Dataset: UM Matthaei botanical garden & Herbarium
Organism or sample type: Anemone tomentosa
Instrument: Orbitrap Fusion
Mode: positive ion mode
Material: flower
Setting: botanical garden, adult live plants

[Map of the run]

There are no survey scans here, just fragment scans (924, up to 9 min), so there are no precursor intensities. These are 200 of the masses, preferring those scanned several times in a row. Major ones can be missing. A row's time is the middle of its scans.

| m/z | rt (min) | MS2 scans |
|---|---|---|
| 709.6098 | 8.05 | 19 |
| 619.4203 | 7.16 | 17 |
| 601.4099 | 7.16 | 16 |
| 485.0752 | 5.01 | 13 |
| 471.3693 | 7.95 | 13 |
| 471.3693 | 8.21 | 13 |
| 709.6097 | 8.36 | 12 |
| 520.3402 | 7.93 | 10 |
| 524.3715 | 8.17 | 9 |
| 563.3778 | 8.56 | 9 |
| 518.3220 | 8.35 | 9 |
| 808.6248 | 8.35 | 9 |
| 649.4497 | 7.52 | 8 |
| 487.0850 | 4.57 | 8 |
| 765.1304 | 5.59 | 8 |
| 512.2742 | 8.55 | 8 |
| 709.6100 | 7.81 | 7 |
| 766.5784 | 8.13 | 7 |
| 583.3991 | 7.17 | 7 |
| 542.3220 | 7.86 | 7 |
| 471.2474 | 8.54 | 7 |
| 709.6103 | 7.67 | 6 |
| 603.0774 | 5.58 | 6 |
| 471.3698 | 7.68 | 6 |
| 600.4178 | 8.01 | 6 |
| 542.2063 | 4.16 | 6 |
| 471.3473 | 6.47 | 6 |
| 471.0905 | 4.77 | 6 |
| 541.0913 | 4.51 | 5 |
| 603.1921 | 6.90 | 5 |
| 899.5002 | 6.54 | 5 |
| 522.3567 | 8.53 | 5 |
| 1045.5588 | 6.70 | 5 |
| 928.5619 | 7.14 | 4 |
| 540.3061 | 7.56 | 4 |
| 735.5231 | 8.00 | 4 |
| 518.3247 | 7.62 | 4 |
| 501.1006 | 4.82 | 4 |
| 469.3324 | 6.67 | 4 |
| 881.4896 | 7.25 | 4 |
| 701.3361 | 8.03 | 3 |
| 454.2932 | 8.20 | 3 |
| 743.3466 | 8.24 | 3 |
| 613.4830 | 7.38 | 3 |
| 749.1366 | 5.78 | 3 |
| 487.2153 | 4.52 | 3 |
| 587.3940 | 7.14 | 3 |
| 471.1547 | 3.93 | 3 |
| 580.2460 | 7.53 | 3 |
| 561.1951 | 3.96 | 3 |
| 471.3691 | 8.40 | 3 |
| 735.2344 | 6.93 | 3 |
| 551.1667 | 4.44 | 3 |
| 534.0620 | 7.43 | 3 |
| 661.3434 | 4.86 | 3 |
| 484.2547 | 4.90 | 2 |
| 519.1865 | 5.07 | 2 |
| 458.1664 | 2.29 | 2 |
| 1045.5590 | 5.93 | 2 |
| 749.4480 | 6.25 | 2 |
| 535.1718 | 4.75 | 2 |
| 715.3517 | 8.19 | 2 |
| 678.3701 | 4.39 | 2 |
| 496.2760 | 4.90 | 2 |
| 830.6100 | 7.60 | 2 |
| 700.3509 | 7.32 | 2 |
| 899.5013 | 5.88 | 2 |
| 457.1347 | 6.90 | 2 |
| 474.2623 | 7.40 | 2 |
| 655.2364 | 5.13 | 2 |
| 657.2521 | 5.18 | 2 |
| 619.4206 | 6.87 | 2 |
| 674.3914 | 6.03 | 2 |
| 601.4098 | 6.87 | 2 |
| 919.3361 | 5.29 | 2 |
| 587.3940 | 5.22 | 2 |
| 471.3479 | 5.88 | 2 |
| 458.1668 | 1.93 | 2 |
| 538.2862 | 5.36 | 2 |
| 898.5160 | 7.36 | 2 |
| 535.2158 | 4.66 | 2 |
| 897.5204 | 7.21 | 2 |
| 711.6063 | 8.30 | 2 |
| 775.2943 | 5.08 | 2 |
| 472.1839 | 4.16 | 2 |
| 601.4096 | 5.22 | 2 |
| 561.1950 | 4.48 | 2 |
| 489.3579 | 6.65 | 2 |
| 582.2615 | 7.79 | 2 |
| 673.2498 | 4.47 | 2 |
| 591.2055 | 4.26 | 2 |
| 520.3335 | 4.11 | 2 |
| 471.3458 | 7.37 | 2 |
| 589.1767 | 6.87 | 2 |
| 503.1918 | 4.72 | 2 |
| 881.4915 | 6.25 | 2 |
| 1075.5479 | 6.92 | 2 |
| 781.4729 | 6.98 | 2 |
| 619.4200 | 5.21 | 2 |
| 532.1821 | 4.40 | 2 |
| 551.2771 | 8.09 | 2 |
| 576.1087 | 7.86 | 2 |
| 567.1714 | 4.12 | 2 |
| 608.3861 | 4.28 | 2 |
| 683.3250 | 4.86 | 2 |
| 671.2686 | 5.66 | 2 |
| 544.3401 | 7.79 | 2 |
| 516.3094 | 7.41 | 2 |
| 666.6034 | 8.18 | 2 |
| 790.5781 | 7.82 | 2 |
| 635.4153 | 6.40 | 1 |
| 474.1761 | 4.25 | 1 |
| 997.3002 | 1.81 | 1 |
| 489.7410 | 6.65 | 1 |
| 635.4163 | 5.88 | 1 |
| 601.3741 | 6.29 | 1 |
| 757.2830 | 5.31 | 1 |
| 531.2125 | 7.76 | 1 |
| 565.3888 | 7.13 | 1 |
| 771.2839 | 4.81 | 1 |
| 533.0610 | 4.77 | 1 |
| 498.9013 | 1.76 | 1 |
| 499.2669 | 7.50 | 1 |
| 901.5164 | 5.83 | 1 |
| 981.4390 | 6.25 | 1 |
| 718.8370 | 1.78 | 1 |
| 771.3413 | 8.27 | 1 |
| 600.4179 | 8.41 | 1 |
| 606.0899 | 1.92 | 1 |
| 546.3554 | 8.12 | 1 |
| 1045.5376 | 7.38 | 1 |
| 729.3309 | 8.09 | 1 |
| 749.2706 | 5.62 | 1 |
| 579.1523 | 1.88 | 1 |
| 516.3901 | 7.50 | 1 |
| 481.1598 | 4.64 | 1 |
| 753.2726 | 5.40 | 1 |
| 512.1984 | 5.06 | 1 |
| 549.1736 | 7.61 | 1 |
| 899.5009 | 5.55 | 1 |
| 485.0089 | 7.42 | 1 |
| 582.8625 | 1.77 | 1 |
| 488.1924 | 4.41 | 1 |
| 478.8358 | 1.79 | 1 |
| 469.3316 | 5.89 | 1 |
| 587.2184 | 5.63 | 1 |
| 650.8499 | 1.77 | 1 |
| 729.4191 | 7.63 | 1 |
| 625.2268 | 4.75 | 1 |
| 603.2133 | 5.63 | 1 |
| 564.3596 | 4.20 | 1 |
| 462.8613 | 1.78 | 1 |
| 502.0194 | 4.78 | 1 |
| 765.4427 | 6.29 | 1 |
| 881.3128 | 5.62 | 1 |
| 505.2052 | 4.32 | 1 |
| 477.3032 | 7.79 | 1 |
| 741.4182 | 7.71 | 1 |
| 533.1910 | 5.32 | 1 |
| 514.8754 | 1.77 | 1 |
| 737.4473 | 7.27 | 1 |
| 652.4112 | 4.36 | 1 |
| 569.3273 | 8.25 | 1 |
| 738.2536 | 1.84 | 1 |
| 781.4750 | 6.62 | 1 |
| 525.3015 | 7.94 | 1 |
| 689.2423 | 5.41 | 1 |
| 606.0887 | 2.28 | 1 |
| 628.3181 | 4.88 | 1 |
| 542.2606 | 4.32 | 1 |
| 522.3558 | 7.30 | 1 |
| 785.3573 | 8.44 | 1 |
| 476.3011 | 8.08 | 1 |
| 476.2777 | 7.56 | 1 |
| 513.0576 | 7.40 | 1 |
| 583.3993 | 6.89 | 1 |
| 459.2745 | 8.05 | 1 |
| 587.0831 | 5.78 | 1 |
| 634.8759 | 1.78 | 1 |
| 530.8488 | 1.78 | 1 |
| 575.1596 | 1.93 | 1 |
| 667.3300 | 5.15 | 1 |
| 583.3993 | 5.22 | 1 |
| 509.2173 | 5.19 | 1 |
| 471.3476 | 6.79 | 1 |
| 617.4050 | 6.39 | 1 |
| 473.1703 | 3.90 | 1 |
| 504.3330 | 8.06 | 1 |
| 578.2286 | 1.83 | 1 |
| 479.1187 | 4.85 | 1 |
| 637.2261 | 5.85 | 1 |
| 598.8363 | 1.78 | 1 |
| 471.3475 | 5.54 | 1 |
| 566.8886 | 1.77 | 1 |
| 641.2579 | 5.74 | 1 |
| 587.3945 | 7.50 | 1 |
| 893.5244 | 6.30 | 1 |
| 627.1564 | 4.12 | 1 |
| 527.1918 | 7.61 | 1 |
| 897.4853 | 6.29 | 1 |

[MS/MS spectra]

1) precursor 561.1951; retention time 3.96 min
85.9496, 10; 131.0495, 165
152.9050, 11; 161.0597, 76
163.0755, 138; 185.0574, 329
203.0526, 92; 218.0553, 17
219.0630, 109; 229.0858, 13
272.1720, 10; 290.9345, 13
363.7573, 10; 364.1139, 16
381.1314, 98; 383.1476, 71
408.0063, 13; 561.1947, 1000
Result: Losses from the precursor: C6H12O6 to 381.1314. [M+Na]+ of C26H34O12; a weak lead is COc1cc(C(O)C(CO)Oc2ccc(C=CCOC3OC(CO)C(O)C(O)C3O)cc2OC)ccc1O or something close to it.
Ranked candidates for C26H34O12 [M+Na]+: COc1cc(C(O)C(CO)Oc2ccc(C=CCOC3OC(CO)C(O)C(O)C3O)cc2OC)ccc1O, p=0.14; COc1cc(C(OC2OC(CO)C(O)C(O)C2O)C(CO)Oc2ccc(C=CCO)cc2OC)ccc1O, p=0.05; something else, p=0.81

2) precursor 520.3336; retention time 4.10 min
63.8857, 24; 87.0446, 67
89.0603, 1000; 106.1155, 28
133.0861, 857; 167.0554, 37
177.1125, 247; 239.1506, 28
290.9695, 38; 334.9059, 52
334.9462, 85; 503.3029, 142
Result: Putatively undecaethylene glycol (C22H46O12, [M+NH4]+): OCCOCCOCCOCCOCCOCCOCCOCCOCCOCCOCCO Regioisomers cannot be ruled out by MS2.

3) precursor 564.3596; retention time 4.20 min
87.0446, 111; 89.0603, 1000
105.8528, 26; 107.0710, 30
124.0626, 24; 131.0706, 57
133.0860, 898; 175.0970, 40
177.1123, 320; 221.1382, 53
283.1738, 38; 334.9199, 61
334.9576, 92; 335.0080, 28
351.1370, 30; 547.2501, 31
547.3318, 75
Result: Formula C24H50O13, ion [M+NH4]+. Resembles dodecaethylene glycol (C(COCCO)OCCOCCOCCOCCOCCOCCOCCOCCOCCOCCO) but not peak for peak; possibly an isomer.

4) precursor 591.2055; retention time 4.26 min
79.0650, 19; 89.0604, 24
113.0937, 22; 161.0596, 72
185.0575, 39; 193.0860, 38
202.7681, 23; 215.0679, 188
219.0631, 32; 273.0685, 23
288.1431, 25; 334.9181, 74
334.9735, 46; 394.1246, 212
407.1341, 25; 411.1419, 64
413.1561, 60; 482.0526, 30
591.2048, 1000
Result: Losses from the precursor: C6H12O6 to 411.1419. [M+Na]+ of C27H36O13; a weak lead is COc1cc(C(O)C(CO)Oc2c(OC)cc(C=CCOC3OC(CO)C(O)C(O)C3O)cc2OC)ccc1O or something close to it.
Ranked candidates for C27H36O13 [M+Na]+: COc1cc(C(O)C(CO)Oc2c(OC)cc(C=CCOC3OC(CO)C(O)C(O)C3O)cc2OC)ccc1O, p=0.32; something else, p=0.68

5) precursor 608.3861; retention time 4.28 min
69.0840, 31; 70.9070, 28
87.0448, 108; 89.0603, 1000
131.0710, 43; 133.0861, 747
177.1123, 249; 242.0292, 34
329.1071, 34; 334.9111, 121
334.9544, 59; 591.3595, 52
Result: C26H54O14, seen as [M+NH4]+; assigned to HO-PEG13-OH, OCCOCCOCCOCCOCCOCCOCCOCCOCCOCCOCCOCCOCCO.
Ranked candidates for C26H54O14 [M+NH4]+: HO-PEG13-OH, OCCOCCOCCOCCOCCOCCOCCOCCOCCOCCOCCOCCOCCO, p=0.96; something else, p=0.04

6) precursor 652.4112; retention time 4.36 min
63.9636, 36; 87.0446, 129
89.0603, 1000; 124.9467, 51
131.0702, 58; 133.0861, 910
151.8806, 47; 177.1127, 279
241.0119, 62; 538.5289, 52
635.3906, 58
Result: [M+NH4]+ of C28H58O15. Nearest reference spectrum HO-PEG14-OH, OCCOCCOCCOCCOCCOCCOCCOCCOCCOCCOCCOCCOCCOCCO; the fit is partial, so an isomer is as likely.

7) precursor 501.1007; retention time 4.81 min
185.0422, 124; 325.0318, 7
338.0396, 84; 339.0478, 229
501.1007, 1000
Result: Losses from the precursor: C6H10O5 to 339.0478. [M+Na]+ of C22H22O12; a weak lead is Isorhamnetin-3-O-glucoside, COc1cc(-c2oc3cc(O)cc(O)c3c(=O)c2OC2OC(CO)C(O)C(O)C2O)ccc1O or something close to it.

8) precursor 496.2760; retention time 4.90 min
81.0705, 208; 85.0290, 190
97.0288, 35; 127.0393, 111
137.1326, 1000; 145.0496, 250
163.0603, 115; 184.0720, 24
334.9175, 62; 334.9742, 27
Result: [M+NH4]+ of C22H38O11; a weak lead is Jasminoside N, CC(C)=CCCC(C)=CCOC1OC(COC2OC(CO)C(O)C(O)C2O)C(O)C(O)C1O or something close to it.
Ranked candidates for C22H38O11 [M+NH4]+: Jasminoside N, CC(C)=CCCC(C)=CCOC1OC(COC2OC(CO)C(O)C(O)C2O)C(O)C(O)C1O, p=0.12; C=CC(C)(CCC=C(C)C)OC1OC(CO)C(OC2OC(CO)C(O)C(O)C2O)C(O)C1O, p=0.09; CC(C)=CCCC(C)=CCOC1OC(CO)C(OC2OC(CO)C(O)C(O)C2O)C(O)C1O, p=0.06; C=CC(C)(CCC=C(C)C)OC1OC(COC2OC(CO)C(O)C(O)C2O)C(O)C(O)C1O (in silico), p=0.03; something else, p=0.70

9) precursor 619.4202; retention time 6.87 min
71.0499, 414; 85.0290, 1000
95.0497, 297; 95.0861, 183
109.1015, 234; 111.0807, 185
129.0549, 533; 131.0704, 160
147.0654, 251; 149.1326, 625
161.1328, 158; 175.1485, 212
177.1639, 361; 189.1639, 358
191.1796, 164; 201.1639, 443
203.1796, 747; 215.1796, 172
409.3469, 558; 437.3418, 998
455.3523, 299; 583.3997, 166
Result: Losses from the precursor: 2 H2O to 583.3997. [M+H]+ of C36H58O8; a weak lead is CC1OC(OC2CCC3(C)C(CCC4(C)C3CC=C3C5CC(C)(C)CCC5(C(=O)O)CCC34C)C2(C)CO)C(O)C(O)C1O or something close to it.
Ranked candidates for C36H58O8 [M+H]+: CC1OC(OC2CCC3(C)C(CCC4(C)C3CC=C3C5CC(C)(C)CCC5(C(=O)O)CCC34C)C2(C)CO)C(O)C(O)C1O, p=0.08; CC1OC(OC(=O)C23CCC(C)(C)CC2C2=CCC4C5(C)CCC(O)C(C)(CO)C5CCC4(C)C2(C)CC3)C(O)C(O)C1O (in silico), p=0.06; CC(O)C(O)C(O)C(O)C1OCC2(C)C(CCC3(C)C2CCC2(C)C3CC=C3C4CC(C)(C)CCC4(C(=O)O)CCC32C)O1, p=0.05; something else, p=0.81

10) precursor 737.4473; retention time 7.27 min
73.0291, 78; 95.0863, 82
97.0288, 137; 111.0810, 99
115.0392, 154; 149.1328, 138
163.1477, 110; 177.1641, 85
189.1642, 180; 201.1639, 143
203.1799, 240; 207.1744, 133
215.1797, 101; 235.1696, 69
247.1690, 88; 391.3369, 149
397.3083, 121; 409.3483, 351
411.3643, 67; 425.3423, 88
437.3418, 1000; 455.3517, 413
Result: [M+H]+ of C40H64O12; a weak lead is CC1(C)CCC2(C(=O)O)CCC3(C)C(=CCC4C5(C)CCC(OC6OCC(O)C(O)C6OC6OCC(O)C(O)C6O)C(C)(CO)C5CCC43C)C2C1 or something close to it. Class: Prenol lipids.
Ranked candidates for C40H64O12 [M+H]+: CC1(C)CCC2(C(=O)O)CCC3(C)C(=CCC4C5(C)CCC(OC6OCC(O)C(O)C6OC6OCC(O)C(O)C6O)C(C)(CO)C5CCC43C)C2C1, p=0.11; something else, p=0.89

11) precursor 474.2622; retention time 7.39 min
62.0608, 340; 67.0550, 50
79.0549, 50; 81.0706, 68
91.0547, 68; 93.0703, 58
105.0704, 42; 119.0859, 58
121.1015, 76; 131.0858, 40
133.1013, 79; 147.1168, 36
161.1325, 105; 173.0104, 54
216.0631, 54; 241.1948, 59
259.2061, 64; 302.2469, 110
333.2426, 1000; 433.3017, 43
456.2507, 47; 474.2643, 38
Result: lysophosphatidylethanolamine; LPE 18:4; C23H40NO7P; [M+H]+. Double-bond position and branching are not determined.

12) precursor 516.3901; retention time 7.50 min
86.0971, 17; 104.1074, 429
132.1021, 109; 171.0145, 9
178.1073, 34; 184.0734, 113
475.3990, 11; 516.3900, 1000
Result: [M+H]+ of C28H53NO7; a weak lead is LDGCC 18:1, CCCCCCCCC=CCCCCCCCC(=O)OCC(O)COC(OCC[N+](C)(C)C)C(=O)[O-] or something close to it.

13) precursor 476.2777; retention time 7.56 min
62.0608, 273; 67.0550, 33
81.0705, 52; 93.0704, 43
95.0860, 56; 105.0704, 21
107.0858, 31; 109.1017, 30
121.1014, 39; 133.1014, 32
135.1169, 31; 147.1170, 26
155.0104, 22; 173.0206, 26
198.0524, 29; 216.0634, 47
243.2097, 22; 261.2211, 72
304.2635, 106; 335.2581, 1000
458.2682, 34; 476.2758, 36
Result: Fragments are those of a lysophosphatidylethanolamine. Mass fits LPE 18:3, C23H42NO7P, as [M+H]+. Double-bond position and branching are not determined.

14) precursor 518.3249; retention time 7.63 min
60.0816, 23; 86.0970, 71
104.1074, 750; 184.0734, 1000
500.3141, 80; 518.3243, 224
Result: Fragments are those of a lysophosphatidylcholine. Mass fits LPC 18:3, C26H48NO7P, as [M+H]+. The chain is known only by its carbons and double bonds.

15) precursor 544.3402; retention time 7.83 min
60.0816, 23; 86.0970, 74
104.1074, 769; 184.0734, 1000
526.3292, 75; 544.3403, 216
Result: Fragments are those of a lysophosphatidylcholine. Mass fits LPC 20:4, C28H50NO7P, as [M+H]+.

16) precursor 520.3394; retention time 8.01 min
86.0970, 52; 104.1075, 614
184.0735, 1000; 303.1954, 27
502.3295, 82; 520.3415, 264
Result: Level 3: LPC 18:2 | C26H50NO7P | [M+H]+.

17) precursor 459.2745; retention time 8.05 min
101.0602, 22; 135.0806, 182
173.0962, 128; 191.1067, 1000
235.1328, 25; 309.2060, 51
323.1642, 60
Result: Likely CCCCOCCOCC(O)COc1ccc(C(C)(C)c2ccc(OCC3CO3)cc2)cc1 (C27H38O6, [M+H]+).
Ranked candidates for C27H38O6 [M+H]+: CCCCOCCOCC(O)COc1ccc(C(C)(C)c2ccc(OCC3CO3)cc2)cc1, p=0.71; something else, p=0.29

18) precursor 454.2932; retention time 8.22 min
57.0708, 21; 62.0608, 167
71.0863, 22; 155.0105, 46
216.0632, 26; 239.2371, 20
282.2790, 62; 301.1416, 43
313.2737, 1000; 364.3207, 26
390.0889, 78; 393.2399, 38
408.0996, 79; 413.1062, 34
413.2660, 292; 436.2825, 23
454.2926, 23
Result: Level 3: LPE 16:0 | C21H44NO7P | [M+H]+.

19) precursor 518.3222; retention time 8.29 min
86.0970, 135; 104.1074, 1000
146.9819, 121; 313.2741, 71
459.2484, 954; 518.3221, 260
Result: LPC 16:0, C24H50NO7P, [M+Na]+ (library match).

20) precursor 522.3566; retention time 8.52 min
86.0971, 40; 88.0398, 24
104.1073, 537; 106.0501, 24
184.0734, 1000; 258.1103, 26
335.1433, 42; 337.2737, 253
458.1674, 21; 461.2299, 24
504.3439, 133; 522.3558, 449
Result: LPC 18:1, C26H52NO7P, [M+H]+; lysophosphatidylcholine by its class-specific fragments. The chain is known only by its carbons and double bonds.

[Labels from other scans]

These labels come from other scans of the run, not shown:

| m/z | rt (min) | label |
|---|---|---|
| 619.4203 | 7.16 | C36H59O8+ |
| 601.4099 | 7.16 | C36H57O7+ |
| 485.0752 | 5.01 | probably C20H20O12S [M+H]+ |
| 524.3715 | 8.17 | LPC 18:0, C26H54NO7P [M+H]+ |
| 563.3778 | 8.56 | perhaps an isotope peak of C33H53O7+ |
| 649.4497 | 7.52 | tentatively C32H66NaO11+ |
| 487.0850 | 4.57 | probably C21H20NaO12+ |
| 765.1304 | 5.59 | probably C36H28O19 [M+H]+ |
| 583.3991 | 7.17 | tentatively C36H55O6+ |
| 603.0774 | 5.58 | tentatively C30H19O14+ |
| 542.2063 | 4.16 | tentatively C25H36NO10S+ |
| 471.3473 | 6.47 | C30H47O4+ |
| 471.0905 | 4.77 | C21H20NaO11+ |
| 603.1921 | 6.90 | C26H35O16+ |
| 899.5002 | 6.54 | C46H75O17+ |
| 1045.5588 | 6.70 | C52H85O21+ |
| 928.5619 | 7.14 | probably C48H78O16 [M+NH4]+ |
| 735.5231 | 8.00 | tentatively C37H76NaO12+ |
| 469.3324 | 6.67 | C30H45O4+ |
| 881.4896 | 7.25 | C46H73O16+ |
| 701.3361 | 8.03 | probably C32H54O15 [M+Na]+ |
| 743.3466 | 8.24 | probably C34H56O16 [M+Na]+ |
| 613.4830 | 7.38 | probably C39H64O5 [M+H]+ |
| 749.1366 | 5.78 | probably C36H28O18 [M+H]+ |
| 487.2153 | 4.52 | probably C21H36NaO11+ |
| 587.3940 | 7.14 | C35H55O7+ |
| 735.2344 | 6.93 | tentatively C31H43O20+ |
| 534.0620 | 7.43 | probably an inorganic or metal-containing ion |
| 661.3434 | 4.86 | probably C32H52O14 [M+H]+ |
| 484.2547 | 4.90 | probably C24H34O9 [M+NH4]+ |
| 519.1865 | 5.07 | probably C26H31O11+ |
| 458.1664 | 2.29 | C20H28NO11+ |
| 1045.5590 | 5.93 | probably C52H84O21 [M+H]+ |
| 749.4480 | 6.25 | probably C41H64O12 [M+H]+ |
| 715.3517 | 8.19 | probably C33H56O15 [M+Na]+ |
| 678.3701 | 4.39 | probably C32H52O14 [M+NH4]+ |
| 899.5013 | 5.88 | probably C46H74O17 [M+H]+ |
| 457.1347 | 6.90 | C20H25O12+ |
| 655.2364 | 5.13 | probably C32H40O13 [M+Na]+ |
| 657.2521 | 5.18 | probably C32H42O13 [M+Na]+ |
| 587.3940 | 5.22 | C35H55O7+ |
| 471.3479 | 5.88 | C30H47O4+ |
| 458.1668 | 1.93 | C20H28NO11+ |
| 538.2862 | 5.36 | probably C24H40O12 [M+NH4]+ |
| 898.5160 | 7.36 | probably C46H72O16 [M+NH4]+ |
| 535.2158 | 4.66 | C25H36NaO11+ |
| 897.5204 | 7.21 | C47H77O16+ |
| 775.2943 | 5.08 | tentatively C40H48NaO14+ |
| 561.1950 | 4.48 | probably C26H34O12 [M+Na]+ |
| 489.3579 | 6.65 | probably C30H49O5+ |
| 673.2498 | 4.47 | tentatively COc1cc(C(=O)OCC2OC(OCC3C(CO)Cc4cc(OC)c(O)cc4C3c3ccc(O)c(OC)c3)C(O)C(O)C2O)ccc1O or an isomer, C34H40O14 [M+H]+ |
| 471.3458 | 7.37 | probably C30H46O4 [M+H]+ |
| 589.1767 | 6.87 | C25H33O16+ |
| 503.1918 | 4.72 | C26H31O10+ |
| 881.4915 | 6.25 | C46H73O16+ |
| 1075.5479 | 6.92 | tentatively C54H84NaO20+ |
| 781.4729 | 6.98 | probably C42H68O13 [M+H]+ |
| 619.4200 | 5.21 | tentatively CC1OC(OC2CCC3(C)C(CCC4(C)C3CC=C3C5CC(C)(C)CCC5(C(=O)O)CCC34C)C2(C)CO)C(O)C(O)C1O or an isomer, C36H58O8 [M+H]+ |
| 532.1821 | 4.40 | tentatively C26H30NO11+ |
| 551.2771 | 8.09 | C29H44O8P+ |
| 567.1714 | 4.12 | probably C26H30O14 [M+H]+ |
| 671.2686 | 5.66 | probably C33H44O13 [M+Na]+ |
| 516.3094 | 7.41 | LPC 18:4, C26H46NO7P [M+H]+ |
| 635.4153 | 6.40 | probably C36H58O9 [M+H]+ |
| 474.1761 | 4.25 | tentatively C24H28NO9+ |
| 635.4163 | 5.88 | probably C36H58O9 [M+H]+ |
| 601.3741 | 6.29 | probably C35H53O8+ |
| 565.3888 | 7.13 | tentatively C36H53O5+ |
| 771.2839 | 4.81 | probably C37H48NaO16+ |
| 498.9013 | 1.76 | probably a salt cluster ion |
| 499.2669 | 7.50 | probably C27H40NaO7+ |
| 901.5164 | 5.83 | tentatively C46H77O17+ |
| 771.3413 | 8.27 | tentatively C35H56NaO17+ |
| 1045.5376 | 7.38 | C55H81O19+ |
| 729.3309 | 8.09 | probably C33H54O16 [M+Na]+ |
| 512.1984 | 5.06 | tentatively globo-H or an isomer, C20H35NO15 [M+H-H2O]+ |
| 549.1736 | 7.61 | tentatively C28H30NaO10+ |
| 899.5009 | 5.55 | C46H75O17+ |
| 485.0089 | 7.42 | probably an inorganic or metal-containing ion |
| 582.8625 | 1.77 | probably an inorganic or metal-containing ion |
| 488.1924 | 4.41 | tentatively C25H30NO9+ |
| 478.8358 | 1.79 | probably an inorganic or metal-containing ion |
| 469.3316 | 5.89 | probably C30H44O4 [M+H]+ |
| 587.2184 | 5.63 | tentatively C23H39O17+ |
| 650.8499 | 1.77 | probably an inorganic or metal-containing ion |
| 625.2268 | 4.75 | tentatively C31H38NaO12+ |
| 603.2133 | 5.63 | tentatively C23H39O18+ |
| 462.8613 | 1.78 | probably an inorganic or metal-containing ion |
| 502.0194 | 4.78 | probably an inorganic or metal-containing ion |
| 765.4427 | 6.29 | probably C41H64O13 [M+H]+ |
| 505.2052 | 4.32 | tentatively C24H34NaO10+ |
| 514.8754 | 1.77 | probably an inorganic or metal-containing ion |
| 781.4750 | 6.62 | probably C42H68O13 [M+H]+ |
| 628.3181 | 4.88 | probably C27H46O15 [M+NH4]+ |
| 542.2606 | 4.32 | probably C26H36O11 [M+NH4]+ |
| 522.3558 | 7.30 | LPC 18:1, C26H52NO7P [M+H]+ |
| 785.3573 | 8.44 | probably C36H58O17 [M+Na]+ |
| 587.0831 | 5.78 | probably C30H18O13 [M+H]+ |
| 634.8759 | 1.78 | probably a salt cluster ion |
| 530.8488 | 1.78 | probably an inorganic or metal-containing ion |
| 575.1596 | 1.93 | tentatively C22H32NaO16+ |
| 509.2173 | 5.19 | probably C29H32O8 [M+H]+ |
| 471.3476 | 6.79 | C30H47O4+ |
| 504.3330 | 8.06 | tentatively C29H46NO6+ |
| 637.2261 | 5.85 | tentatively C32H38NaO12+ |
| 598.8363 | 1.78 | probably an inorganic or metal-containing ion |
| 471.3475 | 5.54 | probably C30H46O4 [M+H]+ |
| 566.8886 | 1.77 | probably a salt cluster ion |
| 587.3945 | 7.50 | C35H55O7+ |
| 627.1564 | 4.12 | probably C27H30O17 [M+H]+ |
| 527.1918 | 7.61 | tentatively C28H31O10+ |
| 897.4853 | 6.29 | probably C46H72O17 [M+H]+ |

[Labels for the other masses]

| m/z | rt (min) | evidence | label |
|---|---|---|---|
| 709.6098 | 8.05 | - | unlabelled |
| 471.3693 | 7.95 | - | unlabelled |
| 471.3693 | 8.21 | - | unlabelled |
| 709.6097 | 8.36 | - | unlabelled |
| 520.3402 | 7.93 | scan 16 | LPC 18:2, C26H50NO7P [M+H]+ |
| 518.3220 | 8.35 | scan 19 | putatively LPC 16:0, C24H50NO7P [M+Na]+ |
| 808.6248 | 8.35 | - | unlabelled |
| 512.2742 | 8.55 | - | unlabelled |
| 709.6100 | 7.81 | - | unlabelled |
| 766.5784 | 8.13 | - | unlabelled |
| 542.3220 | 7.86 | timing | probably [M+Na]+ of the molecule that gives 520.3402 (LPC 18:2) |
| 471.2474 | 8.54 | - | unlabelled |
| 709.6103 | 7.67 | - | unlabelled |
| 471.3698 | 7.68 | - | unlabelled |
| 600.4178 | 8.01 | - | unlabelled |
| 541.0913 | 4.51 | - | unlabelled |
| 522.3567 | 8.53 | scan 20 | LPC 18:1, C26H52NO7P [M+H]+ |
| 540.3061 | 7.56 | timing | probably [M+Na]+ of the molecule that gives 518.3247 (LPC 18:3) |
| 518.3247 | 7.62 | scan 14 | LPC 18:3, C26H48NO7P [M+H]+ |
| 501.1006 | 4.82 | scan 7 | tentatively Isorhamnetin-3-O-glucoside or an isomer, C22H22O12 [M+Na]+ |
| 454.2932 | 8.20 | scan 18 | LPE 16:0, C21H44NO7P [M+H]+ |
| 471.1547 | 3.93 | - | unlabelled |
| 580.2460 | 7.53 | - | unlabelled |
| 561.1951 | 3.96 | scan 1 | tentatively COc1cc(C(O)C(CO)Oc2ccc(C=CCOC3OC(CO)C(O)C(O)C3O)cc2OC)ccc1O or an isomer, C26H34O12 [M+Na]+ |
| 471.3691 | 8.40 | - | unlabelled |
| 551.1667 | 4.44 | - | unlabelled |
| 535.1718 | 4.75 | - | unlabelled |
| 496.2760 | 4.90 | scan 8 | tentatively Jasminoside N or an isomer, C22H38O11 [M+NH4]+ |
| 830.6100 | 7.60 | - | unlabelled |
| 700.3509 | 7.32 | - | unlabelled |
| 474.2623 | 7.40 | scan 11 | LPE 18:4, C23H40NO7P [M+H]+ |
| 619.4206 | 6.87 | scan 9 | tentatively CC1OC(OC2CCC3(C)C(CCC4(C)C3CC=C3C5CC(C)(C)CCC5(C(=O)O)CCC34C)C2(C)CO)C(O)C(O)C1O or an isomer, C36H58O8 [M+H]+ |
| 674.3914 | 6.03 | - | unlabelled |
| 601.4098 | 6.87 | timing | probably [M+H-H2O]+ of the molecule that gives 619.4206 (C36H58O8) |
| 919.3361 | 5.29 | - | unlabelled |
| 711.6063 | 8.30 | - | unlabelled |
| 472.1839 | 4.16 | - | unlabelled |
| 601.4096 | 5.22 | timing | probably [M+H-H2O]+ of the molecule that gives 619.4200 (C36H58O8) |
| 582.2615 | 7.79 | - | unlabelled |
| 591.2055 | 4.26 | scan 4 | tentatively COc1cc(C(O)C(CO)Oc2c(OC)cc(C=CCOC3OC(CO)C(O)C(O)C3O)cc2OC)ccc1O or an isomer, C27H36O13 [M+Na]+ |
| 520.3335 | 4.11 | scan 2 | putatively undecaethylene glycol, C22H46O12 [M+NH4]+, usually a lab contaminant |
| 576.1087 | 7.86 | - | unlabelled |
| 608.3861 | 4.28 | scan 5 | HO-PEG13-OH, C26H54O14 [M+NH4]+, usually a lab contaminant |
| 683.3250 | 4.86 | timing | probably [M+Na]+ of the molecule that gives 661.3434 (C32H52O14) |
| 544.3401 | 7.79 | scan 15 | LPC 20:4, C28H50NO7P [M+H]+ |
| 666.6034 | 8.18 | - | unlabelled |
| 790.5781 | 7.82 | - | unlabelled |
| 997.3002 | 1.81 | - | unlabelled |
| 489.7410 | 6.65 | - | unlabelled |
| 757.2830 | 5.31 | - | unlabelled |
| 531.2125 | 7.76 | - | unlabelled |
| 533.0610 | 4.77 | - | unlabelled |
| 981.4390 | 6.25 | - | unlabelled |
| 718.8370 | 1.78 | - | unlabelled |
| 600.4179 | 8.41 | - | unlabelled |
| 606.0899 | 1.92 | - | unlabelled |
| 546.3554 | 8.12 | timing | probably [M+Na]+ of the molecule that gives 524.3715 (LPC 18:0) |
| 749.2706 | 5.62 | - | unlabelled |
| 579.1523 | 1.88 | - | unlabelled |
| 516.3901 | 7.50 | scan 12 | tentatively LDGCC 18:1 or an isomer, C28H53NO7 [M+H]+ |
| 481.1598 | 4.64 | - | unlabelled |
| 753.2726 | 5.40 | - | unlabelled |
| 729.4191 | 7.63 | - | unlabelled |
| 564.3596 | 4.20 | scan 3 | tentatively dodecaethylene glycol or an isomer, C24H50O13 [M+NH4]+, usually a lab contaminant |
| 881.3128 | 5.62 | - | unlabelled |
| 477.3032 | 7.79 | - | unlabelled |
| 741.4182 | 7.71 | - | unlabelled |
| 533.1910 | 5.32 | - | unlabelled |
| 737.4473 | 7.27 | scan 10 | tentatively CC1(C)CCC2(C(=O)O)CCC3(C)C(=CCC4C5(C)CCC(OC6OCC(O)C(O)C6OC6OCC(O)C(O)C6O)C(C)(CO)C5CCC43C)C2C1 or an isomer, C40H64O12 [M+H]+ |
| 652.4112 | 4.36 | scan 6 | tentatively HO-PEG14-OH or an isomer, C28H58O15 [M+NH4]+, usually a lab contaminant |
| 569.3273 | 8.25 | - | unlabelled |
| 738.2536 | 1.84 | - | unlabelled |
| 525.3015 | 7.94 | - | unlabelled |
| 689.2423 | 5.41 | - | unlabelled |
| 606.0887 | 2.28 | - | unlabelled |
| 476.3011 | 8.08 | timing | probably [M+NH4]+ of the molecule that gives 459.2745 (C27H38O6), usually a lab contaminant |
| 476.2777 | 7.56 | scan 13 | LPE 18:3, C23H42NO7P [M+H]+ |
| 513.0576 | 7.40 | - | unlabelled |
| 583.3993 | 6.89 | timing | probably [M+H-2H2O]+ of the molecule that gives 619.4206 (C36H58O8) |
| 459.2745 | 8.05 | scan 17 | likely CCCCOCCOCC(O)COc1ccc(C(C)(C)c2ccc(OCC3CO3)cc2)cc1, C27H38O6 [M+H]+, usually a lab contaminant |
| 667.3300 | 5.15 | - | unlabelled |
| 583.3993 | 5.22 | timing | probably [M+H-2H2O]+ of the molecule that gives 619.4200 (C36H58O8) |
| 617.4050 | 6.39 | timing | probably [M+H-H2O]+ of the molecule that gives 635.4153 (C36H58O9) |
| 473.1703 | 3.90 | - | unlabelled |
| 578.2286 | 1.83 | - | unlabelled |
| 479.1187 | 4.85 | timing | probably [M+H]+ of the molecule that gives 501.1006 (tentatively Isorhamnetin-3-O-glucoside or an isomer) |
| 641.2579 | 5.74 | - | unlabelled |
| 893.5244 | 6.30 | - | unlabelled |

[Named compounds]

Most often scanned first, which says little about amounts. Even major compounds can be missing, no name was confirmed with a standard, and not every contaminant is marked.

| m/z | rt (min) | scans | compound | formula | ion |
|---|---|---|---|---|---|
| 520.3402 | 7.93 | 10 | LPC 18:2 | C26H50NO7P | [M+H]+ |
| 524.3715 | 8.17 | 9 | LPC 18:0 | C26H54NO7P | [M+H]+ |
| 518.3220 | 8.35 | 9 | putatively LPC 16:0 | C24H50NO7P | [M+Na]+ |
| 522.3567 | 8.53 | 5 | LPC 18:1 | C26H52NO7P | [M+H]+ |
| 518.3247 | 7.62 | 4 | LPC 18:3 | C26H48NO7P | [M+H]+ |
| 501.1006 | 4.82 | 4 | tentatively Isorhamnetin-3-O-glucoside or an isomer | C22H22O12 | [M+Na]+ |
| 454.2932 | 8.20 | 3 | LPE 16:0 | C21H44NO7P | [M+H]+ |
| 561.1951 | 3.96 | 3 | tentatively COc1cc(C(O)C(CO)Oc2ccc(C=CCOC3OC(CO)C(O)C(O)C3O)cc2OC)ccc1O or an isomer | C26H34O12 | [M+Na]+ |
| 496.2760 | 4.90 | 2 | tentatively Jasminoside N or an isomer | C22H38O11 | [M+NH4]+ |
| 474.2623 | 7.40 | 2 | LPE 18:4 | C23H40NO7P | [M+H]+ |
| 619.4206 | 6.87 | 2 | tentatively CC1OC(OC2CCC3(C)C(CCC4(C)C3CC=C3C5CC(C)(C)CCC5(C(=O)O)CCC34C)C2(C)CO)C(O)C(O)C1O or an isomer | C36H58O8 | [M+H]+ |
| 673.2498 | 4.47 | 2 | tentatively COc1cc(C(=O)OCC2OC(OCC3C(CO)Cc4cc(OC)c(O)cc4C3c3ccc(O)c(OC)c3)C(O)C(O)C2O)ccc1O or an isomer | C34H40O14 | [M+H]+ |
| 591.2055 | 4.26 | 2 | tentatively COc1cc(C(O)C(CO)Oc2c(OC)cc(C=CCOC3OC(CO)C(O)C(O)C3O)cc2OC)ccc1O or an isomer | C27H36O13 | [M+Na]+ |
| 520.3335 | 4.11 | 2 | putatively undecaethylene glycol, usually a lab contaminant | C22H46O12 | [M+NH4]+ |
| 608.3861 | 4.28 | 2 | HO-PEG13-OH, usually a lab contaminant | C26H54O14 | [M+NH4]+ |
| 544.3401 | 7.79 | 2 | LPC 20:4 | C28H50NO7P | [M+H]+ |
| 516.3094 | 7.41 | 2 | LPC 18:4 | C26H46NO7P | [M+H]+ |
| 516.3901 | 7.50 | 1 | tentatively LDGCC 18:1 or an isomer | C28H53NO7 | [M+H]+ |
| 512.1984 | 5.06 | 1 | tentatively globo-H or an isomer | C20H35NO15 | [M+H-H2O]+ |
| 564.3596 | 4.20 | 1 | tentatively dodecaethylene glycol or an isomer, usually a lab contaminant | C24H50O13 | [M+NH4]+ |
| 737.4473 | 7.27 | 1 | tentatively CC1(C)CCC2(C(=O)O)CCC3(C)C(=CCC4C5(C)CCC(OC6OCC(O)C(O)C6OC6OCC(O)C(O)C6O)C(C)(CO)C5CCC43C)C2C1 or an isomer | C40H64O12 | [M+H]+ |
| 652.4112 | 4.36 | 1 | tentatively HO-PEG14-OH or an isomer, usually a lab contaminant | C28H58O15 | [M+NH4]+ |
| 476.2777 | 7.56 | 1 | LPE 18:3 | C23H42NO7P | [M+H]+ |
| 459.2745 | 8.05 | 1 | likely CCCCOCCOCC(O)COc1ccc(C(C)(C)c2ccc(OCC3CO3)cc2)cc1, usually a lab contaminant | C27H38O6 | [M+H]+ |